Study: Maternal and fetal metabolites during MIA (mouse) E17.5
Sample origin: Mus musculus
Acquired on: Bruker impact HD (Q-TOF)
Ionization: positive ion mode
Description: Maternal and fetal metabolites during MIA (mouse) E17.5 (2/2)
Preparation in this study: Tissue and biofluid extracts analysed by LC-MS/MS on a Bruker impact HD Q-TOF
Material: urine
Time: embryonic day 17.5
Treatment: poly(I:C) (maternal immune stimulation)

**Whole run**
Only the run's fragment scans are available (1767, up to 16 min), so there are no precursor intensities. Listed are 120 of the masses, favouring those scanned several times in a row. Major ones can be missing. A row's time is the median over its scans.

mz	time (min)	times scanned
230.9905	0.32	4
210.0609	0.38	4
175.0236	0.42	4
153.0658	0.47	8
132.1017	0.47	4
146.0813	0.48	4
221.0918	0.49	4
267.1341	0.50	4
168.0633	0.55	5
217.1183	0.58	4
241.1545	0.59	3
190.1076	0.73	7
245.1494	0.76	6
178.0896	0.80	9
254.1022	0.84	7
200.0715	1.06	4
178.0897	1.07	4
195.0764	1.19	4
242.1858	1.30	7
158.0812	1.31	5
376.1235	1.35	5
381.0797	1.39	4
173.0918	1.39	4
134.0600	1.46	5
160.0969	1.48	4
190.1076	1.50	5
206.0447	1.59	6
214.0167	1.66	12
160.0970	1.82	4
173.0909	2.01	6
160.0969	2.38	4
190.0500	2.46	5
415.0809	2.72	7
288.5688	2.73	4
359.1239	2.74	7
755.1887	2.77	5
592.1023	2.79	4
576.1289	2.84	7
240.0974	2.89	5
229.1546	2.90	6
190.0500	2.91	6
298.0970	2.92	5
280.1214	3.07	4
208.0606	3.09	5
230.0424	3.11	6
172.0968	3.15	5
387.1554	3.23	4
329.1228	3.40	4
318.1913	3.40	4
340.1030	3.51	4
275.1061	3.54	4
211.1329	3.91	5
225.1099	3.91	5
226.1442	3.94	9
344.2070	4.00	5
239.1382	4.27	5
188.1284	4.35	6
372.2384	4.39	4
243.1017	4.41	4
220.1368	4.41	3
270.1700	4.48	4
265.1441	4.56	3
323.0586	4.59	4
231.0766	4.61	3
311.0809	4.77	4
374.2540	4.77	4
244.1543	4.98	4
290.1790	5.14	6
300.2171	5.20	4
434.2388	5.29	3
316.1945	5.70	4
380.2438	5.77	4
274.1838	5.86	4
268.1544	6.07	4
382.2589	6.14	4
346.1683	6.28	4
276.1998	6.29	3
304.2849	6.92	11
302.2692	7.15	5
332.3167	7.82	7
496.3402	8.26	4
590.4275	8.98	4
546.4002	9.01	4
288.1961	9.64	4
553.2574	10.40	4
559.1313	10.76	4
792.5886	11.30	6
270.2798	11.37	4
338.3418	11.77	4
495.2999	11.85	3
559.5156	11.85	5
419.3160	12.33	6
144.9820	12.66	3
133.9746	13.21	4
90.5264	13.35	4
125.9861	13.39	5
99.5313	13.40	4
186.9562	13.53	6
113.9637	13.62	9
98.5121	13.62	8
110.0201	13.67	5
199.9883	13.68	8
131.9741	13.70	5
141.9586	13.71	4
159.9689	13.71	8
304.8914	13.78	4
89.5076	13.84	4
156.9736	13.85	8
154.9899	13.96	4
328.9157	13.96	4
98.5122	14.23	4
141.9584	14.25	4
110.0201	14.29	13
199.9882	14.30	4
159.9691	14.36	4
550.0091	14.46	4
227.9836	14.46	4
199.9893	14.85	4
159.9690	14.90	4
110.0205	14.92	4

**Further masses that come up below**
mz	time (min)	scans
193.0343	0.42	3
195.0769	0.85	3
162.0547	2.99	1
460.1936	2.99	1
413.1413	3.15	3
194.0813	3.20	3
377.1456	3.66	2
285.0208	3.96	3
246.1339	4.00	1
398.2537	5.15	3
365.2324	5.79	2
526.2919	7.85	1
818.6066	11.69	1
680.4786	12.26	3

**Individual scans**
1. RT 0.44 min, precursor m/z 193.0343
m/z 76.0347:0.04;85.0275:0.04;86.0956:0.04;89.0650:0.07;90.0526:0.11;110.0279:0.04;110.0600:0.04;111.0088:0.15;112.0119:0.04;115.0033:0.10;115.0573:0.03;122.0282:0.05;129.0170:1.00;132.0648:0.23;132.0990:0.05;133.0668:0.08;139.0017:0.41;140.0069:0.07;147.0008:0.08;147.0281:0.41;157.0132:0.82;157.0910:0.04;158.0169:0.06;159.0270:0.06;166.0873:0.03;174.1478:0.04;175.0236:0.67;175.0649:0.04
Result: [M+H]+ of C6H8O7; best candidate, uncertain: Citric acid, O=C(O)CC(O)(CC(=O)O)C(=O)O. Confidence 0.59.
Structure candidates for C6H8O7 [M+H]+, most likely first:
- Citric acid, O=C(O)CC(O)(CC(=O)O)C(=O)O: 59%
- Isocitric acid, O=C(O)CC(C(=O)O)C(O)C(=O)O: 5%
- 2-(dioxiran-3-ylmethyl)-2-hydroxybutanedioic acid, O=C(O)CC(O)(CC1OO1)C(=O)O: 4%
- 3,5,6-trihydroxy-4-oxooxane-2-carboxylic acid, O=C1C(O)C(O)OC(C(=O)O)C1O: 3%
- 1-hydroxypropane-1,1,3-tricarboxylic acid, O=C(O)CCC(O)(C(=O)O)C(=O)O: 3%
- none of these: 26%
Peaks:
- 85.0275: C4H5O2+ loss of C2H4O5
- 111.0088: C5H3O3+
- 115.0033: C4H3O4+ loss of C2H6O3
- 129.0170: C5H5O4+ loss of CH2O2 + H2O
- 147.0281: C5H7O5+ loss of CH2O2
- 157.0132: C6H5O5+ loss of 2 H2O
- 175.0236: C6H7O6+ loss of H2O

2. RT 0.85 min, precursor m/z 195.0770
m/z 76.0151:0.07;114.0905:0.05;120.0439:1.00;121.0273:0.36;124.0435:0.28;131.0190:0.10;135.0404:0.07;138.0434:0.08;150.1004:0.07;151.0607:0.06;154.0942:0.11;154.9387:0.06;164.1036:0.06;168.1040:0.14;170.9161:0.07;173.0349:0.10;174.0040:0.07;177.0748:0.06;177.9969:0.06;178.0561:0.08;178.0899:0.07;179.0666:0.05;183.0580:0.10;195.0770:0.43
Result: [M+H]+ of C9H10N2O3; a weak lead is 4-Aminohippuric acid, Nc1ccc(C(=O)NCC(=O)O)cc1 or something close to it. Confidence 0.61.
Structure candidates for C9H10N2O3 [M+H]+, most likely first:
- 4-Aminohippuric acid, Nc1ccc(C(=O)NCC(=O)O)cc1: 44%
- 4-pyridylacetylglycine, O=C(O)CNC(=O)Cc1ccncc1: 4%
- none of these: 52%
Peaks:
- 120.0439: C7H6NO+ loss of C2H5NO2
- 121.0273: C7H5O2+ loss of C2H6N2O
- 195.0770: precursor

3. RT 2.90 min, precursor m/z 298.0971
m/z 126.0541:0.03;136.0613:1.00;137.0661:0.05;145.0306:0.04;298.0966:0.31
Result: [M+H]+ of C11H15N5O3S: 5'-methylthioadenosine, CSCC1OC(n2cnc3c(N)ncnc32)C(O)C1O, or an isomer much like it. Confidence 0.94.
Structure candidates for C11H15N5O3S [M+H]+, most likely first:
- 5'-methylthioadenosine, CSCC1OC(n2cnc3c(N)ncnc32)C(O)C1O: 50%
- none of these: 50%
Peaks:
- 136.0613: C5H6N5+ loss of C6H10O3S
- 298.0966: precursor

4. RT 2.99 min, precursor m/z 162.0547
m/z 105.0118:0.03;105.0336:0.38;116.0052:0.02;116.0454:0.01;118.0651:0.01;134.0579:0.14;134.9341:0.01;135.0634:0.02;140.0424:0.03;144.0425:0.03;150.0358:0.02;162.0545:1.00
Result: [M+H-H2O]+ of C9H9NO3; best candidate, uncertain: Hippuric acid, O=C(O)CNC(=O)c1ccccc1. Another ion of the same compound would help confirm this. Confidence 0.53.
Peaks:
- 105.0336: C7H5O+ loss of C2H3NO
- 162.0545: precursor

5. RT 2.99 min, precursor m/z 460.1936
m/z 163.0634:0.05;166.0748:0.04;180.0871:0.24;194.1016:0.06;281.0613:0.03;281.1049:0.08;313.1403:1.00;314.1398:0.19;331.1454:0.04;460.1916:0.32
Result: [M+H]+ of C20H25N7O6, probably 5-methyltetrahydrofolic acid, CN1c2c(nc(N)[nH]c2=O)NCC1CNc1ccc(C(=O)NC(CCC(=O)O)C(=O)O)cc1. Confidence 0.74. Class: Pteridines and derivatives.
Structure candidates for C20H25N7O6 [M+H]+, most likely first:
- 5-methyltetrahydrofolic acid, CN1c2c(nc(N)[nH]c2=O)NCC1CNc1ccc(C(=O)NC(CCC(=O)O)C(=O)O)cc1: 74%
- none of these: 26%
Peaks:
- 194.1016: C7H16NO5+
- 460.1916: precursor

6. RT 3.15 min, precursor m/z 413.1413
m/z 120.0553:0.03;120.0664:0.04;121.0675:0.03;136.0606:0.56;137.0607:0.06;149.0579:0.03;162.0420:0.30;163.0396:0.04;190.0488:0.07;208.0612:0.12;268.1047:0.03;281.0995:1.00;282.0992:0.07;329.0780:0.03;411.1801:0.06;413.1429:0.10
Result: [M+H]+ of C15H20N6O8. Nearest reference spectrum N6-Threonylcarbamoyladenosine, CC(O)C(NC(=O)Nc1ncnc2c1ncn2C1OC(CO)C(O)C1O)C(=O)O; the fit is partial, so an isomer is as likely.
Peaks:
- 120.0664: C4H10NO3+
- 162.0420: C6H4N5O+
- 281.0995: C10H13N6O4+ loss of C5H8O4
- 413.1429: precursor

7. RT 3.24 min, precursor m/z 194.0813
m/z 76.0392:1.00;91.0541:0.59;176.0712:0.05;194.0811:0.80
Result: Phenylacetylglycine, C10H11NO3, [M+H]+, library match (level 2). SMILES O=C(O)CNC(=O)Cc1ccccc1. (Organic acids and derivatives > Carboxylic acids and derivatives).
Peaks:
- 76.0392: C2H6NO2+ loss of C8H6O
- 91.0541: C7H7+ benzyl/tropylium
- 176.0712: C10H10NO2+ loss of H2O
- 194.0811: precursor

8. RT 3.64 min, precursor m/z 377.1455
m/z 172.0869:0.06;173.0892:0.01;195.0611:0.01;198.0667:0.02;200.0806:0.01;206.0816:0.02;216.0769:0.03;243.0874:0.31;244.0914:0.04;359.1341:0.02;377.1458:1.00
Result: Neutral formula C17H20N4O6 ([M+H]+); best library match Riboflavin, SMILES Cc1cc2nc3c(=O)[nH]c(=O)nc-3n(CC(O)C(O)C(O)CO)c2cc1C. Regioisomers cannot be ruled out by MS2. Class: Pteridines and derivatives.
Peaks:
- 172.0869: C10H10N3+
- 198.0667: C11H8N3O+ loss of C6H13NO5
- 200.0806: C11H10N3O+ loss of C6H11NO5
- 359.1341: C17H19N4O5+ loss of H2O
- 377.1458: precursor

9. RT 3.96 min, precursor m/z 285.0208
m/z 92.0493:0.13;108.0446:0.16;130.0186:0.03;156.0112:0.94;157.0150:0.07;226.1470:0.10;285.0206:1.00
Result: Neutral formula C10H9ClN4O2S ([M+H]+); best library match Sulfachloropyridazine, SMILES Nc1ccc(S(=O)(=O)Nc2ccc(Cl)nn2)cc1. Alternative with the same formula: Sulfaclozine (Nc1ccc(S(=O)(=O)Nc2cncc(Cl)n2)cc1).
Peaks:
- 92.0493: C6H6N+ loss of C4H4ClN3O2S
- 108.0446: C6H6NO+ loss of C4H4ClN3OS
- 156.0112: C6H6NO2S+ loss of C4H4ClN3
- 285.0206: precursor

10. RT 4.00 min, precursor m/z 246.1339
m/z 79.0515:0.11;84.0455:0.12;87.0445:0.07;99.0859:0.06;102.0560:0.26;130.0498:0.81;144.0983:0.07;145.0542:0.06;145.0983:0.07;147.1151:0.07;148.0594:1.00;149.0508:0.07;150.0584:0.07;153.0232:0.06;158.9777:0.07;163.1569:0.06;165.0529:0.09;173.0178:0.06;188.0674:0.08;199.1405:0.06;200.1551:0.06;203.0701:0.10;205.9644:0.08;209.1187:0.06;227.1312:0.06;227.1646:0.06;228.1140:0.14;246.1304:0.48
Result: [M+H]+ of C11H19NO5; a weak lead is Glu-C6:0, CCCCCC(=O)NC(CCC(=O)O)C(=O)O or something close to it. Confidence 0.57. Class: Carboxylic acids and derivatives.
Structure candidates for C11H19NO5 [M+H]+, most likely first:
- Glu-C6:0, CCCCCC(=O)NC(CCC(=O)O)C(=O)O: 34%
- 2-(3-methylpentanoylamino)pentanedioic acid, CCC(C)CC(=O)NC(CCC(=O)O)C(=O)O: 4%
- none of these: 62%
Peaks:
- 84.0455: C4H6NO+ loss of C7H14O4
- 87.0445: C4H7O2+ loss of C7H13NO3
- 102.0560: C4H8NO2+ loss of C7H12O3
- 130.0498: C5H8NO3+ loss of C6H12O2
- 148.0594: C5H10NO4+ loss of C6H10O

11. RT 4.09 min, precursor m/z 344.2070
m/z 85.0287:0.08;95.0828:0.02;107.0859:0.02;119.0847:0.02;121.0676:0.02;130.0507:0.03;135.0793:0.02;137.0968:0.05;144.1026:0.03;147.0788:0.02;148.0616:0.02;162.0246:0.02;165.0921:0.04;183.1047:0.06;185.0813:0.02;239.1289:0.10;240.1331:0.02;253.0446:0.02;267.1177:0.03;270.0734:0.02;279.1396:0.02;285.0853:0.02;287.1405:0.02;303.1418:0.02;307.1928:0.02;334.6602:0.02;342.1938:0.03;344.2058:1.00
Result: Lipid: CAR 10:2;O2 (C17H29NO6, [M+H]+).
Peaks:
- 85.0287: C4H5O2+
- 107.0859: C8H11+
- 119.0847: C9H11+
- 130.0507: C5H8NO3+
- 135.0793: C9H11O+
- 137.0968: C9H13O+
- 144.1026: C7H14NO2+
- 148.0616: C5H10NO4+ loss of C12H20O2
- 165.0921: C10H13O2+ loss of C7H17NO4
- 185.0813: C9H13O4+ loss of C8H17NO2
- 239.1289: C13H19O4+ loss of C4H11NO2
- 344.2058: precursor

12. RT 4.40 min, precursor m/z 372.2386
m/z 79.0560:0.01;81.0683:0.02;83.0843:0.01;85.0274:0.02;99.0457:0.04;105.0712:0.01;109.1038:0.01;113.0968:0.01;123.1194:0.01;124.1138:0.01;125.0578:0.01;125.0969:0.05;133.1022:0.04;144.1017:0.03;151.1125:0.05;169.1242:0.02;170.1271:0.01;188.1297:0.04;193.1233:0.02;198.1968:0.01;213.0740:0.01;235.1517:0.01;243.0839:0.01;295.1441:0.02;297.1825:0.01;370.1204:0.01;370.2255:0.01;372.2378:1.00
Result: Level 3: CAR 12:2;O2 | C19H33NO6 | [M+H]+. Only the carbons, unsaturation and extra oxygens of the chain are known.
Peaks:
- 83.0843: C6H11+
- 85.0274: C4H5O2+
- 105.0712: C8H9+
- 113.0968: C7H13O+
- 125.0969: C8H13O+
- 133.1022: C10H13+
- 144.1017: C7H14NO2+
- 151.1125: C10H15O+
- 188.1297: C9H18NO3+ loss of C10H16O3
- 193.1233: C12H17O2+ loss of C7H17NO4
- 213.0740: C10H13O5+ loss of C9H21NO
- 372.2378: precursor

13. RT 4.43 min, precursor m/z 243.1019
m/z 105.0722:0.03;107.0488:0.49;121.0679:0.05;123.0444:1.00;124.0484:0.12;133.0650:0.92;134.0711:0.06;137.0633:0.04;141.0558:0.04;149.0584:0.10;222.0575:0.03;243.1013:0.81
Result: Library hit: Equol; C15H14O3; [M+H]+; Oc1ccc(C2COc3cc(O)ccc3C2)cc1.
Peaks:
- 107.0488: C7H7O+ hydroxybenzyl
- 123.0444: C7H7O2+ loss of C8H8O
- 133.0650: C9H9O+ loss of C6H6O2
- 149.0584: C9H9O2+ loss of C6H6O
- 243.1013: precursor

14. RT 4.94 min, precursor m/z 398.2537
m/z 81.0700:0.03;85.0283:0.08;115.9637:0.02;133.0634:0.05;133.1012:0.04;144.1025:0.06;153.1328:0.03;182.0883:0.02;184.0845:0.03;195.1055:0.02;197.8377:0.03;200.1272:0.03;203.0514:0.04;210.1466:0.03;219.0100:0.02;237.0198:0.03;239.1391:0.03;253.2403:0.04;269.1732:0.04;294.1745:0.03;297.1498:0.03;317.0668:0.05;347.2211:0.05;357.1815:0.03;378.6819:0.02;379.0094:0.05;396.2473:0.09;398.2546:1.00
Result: Fragments are those of a acylcarnitine. Mass fits CAR 14:3;O2, C21H35NO6, as [M+H]+. The places of the oxygens and of any double bond are not determined.
Peaks:
- 81.0700: C6H9+
- 85.0283: C4H5O2+
- 133.1012: C10H13+
- 144.1025: C7H14NO2+
- 200.1272: C10H18NO3+ loss of C11H18O3
- 269.1732: C15H25O4+ loss of C6H11NO2
- 398.2546: precursor

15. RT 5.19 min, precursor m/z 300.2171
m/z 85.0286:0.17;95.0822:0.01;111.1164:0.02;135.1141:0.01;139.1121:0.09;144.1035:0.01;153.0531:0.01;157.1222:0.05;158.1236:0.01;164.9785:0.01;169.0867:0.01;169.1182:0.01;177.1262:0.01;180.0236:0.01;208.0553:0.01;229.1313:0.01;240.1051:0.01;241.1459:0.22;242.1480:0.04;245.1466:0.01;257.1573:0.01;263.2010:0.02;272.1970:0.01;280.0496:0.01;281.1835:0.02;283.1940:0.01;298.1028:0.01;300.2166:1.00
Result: CAR 9:1, C16H29NO4, [M+H]+; acylcarnitine by its class-specific fragments.
Peaks:
- 85.0286: C4H5O2+
- 111.1164: C8H15+ loss of C8H15NO4
- 139.1121: C9H15O+ loss of C7H15NO3
- 157.1222: C9H17O2+ loss of C7H13NO2
- 169.0867: C9H13O3+ loss of C7H17NO
- 300.2166: precursor

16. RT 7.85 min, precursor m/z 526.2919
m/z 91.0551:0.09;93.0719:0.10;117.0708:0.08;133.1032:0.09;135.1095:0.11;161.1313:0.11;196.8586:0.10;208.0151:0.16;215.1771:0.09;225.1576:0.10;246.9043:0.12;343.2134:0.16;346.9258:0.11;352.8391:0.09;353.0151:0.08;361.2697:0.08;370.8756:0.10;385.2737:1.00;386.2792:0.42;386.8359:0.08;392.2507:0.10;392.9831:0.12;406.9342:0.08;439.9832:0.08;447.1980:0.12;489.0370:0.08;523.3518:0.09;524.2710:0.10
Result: LPE 22:6, C27H44NO7P, [M+H]+; lysophosphatidylethanolamine by its class-specific fragments.
Peaks:
- 91.0551: C7H7+
- 117.0708: C9H9+
- 161.1313: C12H17+
- 208.0151: C9H7NO3P+
- 385.2737: C25H37O3+ loss of C2H8NO4P

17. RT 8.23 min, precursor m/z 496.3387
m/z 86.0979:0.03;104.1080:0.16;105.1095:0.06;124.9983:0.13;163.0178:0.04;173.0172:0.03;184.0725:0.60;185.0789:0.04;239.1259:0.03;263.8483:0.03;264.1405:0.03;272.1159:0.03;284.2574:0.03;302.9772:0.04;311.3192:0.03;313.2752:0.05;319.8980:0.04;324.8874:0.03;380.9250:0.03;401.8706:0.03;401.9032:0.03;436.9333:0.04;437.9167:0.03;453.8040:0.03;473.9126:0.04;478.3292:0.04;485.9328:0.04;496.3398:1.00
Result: Fragments are those of a lysophosphatidylcholine. Mass fits LPC 16:0, C24H50NO7P, as [M+H]+.
Peaks:
- 104.1080: C5H14NO+
- 184.0725: C5H15NO4P+
- 239.1259: C13H19O4+
- 284.2574: C17H34NO2+
- 313.2752: C19H37O3+ loss of C5H14NO4P
- 478.3292: C24H49NO6P+ loss of H2O
- 496.3398: precursor

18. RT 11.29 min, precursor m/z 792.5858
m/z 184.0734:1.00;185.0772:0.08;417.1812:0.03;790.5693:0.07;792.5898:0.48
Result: Level 3: PC O-38:6 | C46H82NO7P | [M+H]+. Only the total of carbons and double bonds is known.
Peaks:
- 184.0734: C5H15NO4P+
- 792.5898: precursor

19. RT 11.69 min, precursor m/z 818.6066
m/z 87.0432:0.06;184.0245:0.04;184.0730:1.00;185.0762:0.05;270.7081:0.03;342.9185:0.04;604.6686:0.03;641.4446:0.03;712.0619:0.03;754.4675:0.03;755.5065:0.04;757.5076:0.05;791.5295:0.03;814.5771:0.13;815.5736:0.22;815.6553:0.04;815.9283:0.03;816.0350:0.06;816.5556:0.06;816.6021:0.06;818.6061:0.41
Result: Likely the lipid PC O-40:7 (C48H84NO7P, [M+H]+). Confidence 0.74.
Peaks:
- 87.0432: C4H7O2+
- 184.0730: C5H15NO4P+

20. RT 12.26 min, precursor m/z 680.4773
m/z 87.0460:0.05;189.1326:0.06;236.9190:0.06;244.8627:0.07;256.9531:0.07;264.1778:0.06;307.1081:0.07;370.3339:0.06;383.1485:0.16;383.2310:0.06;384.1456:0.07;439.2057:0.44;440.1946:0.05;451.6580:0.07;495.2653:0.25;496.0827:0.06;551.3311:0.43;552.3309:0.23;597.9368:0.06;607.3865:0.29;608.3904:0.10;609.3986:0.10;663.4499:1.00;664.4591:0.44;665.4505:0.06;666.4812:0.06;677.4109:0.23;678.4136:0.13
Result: [M+NH4]+ of C42H63O4P, probably Tris(2,4-di-tert-butylphenyl)phosphate, CC(C)(C)c1ccc(OP(=O)(Oc2ccc(C(C)(C)C)cc2C(C)(C)C)Oc2ccc(C(C)(C)C)cc2C(C)(C)C)c(C(C)(C)C)c1. Confidence 0.80.
Structure candidates for C42H63O4P [M+NH4]+, most likely first:
- Tris(2,4-di-tert-butylphenyl)phosphate, CC(C)(C)c1ccc(OP(=O)(Oc2ccc(C(C)(C)C)cc2C(C)(C)C)Oc2ccc(C(C)(C)C)cc2C(C)(C)C)c(C(C)(C)C)c1: 80%
- none of these: 20%
Peaks:
- 307.1081: C16H20O4P+
- 439.2057: C26H32O4P+
- 495.2653: C30H40O4P+ loss of C12H27N
- 551.3311: C34H48O4P+ loss of C8H19N
- 607.3865: C38H56O4P+ loss of C4H11N
- 663.4499: C42H64O4P+ loss of NH3

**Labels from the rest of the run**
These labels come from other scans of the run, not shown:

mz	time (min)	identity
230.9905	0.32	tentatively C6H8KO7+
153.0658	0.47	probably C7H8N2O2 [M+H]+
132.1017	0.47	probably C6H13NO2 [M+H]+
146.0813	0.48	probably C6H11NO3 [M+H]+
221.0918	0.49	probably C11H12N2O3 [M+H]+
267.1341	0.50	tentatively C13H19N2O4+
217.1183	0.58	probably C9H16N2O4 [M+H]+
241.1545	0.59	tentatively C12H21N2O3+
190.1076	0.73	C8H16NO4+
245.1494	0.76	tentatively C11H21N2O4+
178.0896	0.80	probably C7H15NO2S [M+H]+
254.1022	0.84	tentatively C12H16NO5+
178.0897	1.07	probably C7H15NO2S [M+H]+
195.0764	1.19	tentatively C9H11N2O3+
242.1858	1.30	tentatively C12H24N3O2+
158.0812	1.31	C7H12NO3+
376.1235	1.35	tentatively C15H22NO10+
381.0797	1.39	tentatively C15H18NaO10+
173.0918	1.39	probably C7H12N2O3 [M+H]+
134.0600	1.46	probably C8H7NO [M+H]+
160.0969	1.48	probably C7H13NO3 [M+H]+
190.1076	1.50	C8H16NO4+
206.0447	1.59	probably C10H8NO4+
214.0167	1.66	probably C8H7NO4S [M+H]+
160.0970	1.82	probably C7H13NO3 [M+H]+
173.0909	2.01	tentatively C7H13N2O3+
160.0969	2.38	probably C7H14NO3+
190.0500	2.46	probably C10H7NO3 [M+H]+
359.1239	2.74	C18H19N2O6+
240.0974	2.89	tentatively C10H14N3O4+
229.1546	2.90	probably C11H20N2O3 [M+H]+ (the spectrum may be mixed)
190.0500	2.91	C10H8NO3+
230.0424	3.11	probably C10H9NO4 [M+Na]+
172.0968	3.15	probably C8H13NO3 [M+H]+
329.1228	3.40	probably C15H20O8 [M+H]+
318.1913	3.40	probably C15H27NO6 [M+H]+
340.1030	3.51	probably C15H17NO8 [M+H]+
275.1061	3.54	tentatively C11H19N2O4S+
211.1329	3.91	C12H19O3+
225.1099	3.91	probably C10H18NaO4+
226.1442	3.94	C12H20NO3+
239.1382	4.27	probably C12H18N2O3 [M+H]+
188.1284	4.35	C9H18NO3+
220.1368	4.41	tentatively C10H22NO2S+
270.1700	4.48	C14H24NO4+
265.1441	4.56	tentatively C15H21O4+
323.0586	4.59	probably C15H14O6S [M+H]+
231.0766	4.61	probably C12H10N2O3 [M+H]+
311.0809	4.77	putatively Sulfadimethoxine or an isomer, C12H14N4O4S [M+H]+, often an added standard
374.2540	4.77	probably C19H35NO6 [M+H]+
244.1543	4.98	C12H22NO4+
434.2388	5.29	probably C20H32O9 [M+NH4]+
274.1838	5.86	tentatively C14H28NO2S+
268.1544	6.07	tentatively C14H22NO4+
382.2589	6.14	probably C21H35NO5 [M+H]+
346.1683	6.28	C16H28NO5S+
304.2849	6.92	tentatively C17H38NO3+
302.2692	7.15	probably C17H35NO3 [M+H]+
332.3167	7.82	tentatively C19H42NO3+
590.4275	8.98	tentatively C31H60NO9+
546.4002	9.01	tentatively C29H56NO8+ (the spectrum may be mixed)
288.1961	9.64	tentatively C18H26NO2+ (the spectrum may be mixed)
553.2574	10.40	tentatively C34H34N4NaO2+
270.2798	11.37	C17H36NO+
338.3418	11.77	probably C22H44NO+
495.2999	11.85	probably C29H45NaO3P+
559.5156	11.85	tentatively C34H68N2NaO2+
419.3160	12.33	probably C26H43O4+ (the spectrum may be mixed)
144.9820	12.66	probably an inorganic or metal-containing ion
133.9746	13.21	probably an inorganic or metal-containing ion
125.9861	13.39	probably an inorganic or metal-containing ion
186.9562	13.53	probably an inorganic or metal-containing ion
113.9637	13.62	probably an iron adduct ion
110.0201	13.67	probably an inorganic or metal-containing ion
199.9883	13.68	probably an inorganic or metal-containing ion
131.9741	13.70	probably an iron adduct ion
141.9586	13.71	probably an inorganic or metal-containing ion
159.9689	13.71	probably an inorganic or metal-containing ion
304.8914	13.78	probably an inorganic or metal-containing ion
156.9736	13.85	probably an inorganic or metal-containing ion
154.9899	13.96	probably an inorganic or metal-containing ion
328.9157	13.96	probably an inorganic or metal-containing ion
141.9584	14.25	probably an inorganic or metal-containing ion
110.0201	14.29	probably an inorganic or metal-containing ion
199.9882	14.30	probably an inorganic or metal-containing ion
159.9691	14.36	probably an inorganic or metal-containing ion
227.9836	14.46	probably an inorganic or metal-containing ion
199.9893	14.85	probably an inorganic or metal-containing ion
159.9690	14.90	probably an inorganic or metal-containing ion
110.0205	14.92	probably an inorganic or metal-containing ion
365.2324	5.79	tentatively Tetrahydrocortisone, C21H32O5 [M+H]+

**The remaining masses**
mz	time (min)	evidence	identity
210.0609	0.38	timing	probably [M+NH4]+ of the molecule that gives 193.0343 (tentatively Citric acid)
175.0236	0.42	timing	probably [M+H-H2O]+ of the molecule that gives 193.0343 (tentatively Citric acid)
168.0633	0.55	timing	probably [M+Na]+ of the molecule that gives 146.0813 (C6H11NO3)
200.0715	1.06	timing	probably [M+Na]+ of the molecule that gives 178.0897 (C7H15NO2S)
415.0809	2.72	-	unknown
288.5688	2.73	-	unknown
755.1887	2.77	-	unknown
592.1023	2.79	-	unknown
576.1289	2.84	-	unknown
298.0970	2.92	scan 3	5'-methylthioadenosine or an isomer, C11H15N5O3S [M+H]+
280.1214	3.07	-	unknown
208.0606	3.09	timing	probably [M+H]+ of the molecule that gives 230.0424 (C10H9NO4)
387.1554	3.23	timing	probably [2M+H]+ of the molecule that gives 194.0813 (putatively Phenylacetylglycine)
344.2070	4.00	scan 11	CAR 10:2;O2, C17H29NO6 [M+H]+
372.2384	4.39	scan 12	CAR 12:2;O2, C19H33NO6 [M+H]+
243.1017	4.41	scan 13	putatively Equol, C15H14O3 [M+H]+
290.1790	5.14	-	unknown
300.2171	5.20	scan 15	CAR 9:1, C16H29NO4 [M+H]+
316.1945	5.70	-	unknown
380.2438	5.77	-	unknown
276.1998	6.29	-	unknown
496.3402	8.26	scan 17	LPC 16:0, C24H50NO7P [M+H]+
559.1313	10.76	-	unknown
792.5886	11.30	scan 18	PC O-38:6, C46H82NO7P [M+H]+
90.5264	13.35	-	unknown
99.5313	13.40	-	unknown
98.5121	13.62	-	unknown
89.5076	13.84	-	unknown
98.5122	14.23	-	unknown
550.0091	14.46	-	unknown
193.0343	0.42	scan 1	tentatively Citric acid, C6H8O7 [M+H]+
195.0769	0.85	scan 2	tentatively 4-Aminohippuric acid or an isomer, C9H10N2O3 [M+H]+
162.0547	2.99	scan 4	tentatively Hippuric acid, C9H9NO3 [M+H-H2O]+
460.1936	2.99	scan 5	likely 5-methyltetrahydrofolic acid, C20H25N7O6 [M+H]+
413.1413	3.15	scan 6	tentatively N6-Threonylcarbamoyladenosine or an isomer, C15H20N6O8 [M+H]+
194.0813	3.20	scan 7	putatively Phenylacetylglycine, C10H11NO3 [M+H]+
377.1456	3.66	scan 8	putatively Riboflavin, C17H20N4O6 [M+H]+
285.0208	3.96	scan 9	putatively Sulfachloropyridazine or an isomer, C10H9ClN4O2S [M+H]+, often an added standard
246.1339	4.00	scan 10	tentatively Glu-C6:0 or an isomer, C11H19NO5 [M+H]+
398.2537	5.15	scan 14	CAR 14:3;O2, C21H35NO6 [M+H]+
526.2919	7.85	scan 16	LPE 22:6, C27H44NO7P [M+H]+
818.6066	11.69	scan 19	likely PC O-40:7, C48H84NO7P [M+H]+
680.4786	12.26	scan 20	likely Tris(2,4-di-tert-butylphenyl)phosphate, C42H63O4P [M+NH4]+, usually a lab contaminant

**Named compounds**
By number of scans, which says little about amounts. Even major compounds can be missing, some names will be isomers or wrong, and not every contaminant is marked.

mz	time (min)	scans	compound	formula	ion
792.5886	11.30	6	PC O-38:6	C46H82NO7P	[M+H]+
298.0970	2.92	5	5'-methylthioadenosine or an isomer	C11H15N5O3S	[M+H]+
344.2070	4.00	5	CAR 10:2;O2	C17H29NO6	[M+H]+
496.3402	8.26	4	LPC 16:0	C24H50NO7P	[M+H]+
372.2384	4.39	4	CAR 12:2;O2	C19H33NO6	[M+H]+
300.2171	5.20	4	CAR 9:1	C16H29NO4	[M+H]+
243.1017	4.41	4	putatively Equol	C15H14O3	[M+H]+
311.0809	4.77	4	putatively Sulfadimethoxine or an isomer, often an added standard	C12H14N4O4S	[M+H]+
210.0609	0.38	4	tentatively Citric acid	C6H8O7	probably [M+NH4]+
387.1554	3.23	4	putatively Phenylacetylglycine	C10H11NO3	probably [2M+H]+
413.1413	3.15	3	tentatively N6-Threonylcarbamoyladenosine or an isomer	C15H20N6O8	[M+H]+
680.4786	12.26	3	likely Tris(2,4-di-tert-butylphenyl)phosphate, usually a lab contaminant	C42H63O4P	[M+NH4]+
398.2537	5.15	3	CAR 14:3;O2	C21H35NO6	[M+H]+
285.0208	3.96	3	putatively Sulfachloropyridazine or an isomer, often an added standard	C10H9ClN4O2S	[M+H]+
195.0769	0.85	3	tentatively 4-Aminohippuric acid or an isomer	C9H10N2O3	[M+H]+
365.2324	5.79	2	tentatively Tetrahydrocortisone	C21H32O5	[M+H]+
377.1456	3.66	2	putatively Riboflavin	C17H20N4O6	[M+H]+
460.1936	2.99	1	likely 5-methyltetrahydrofolic acid	C20H25N7O6	[M+H]+
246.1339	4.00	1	tentatively Glu-C6:0 or an isomer	C11H19NO5	[M+H]+
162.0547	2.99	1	tentatively Hippuric acid	C9H9NO3	[M+H-H2O]+
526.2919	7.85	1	LPE 22:6	C27H44NO7P	[M+H]+
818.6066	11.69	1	likely PC O-40:7	C48H84NO7P	[M+H]+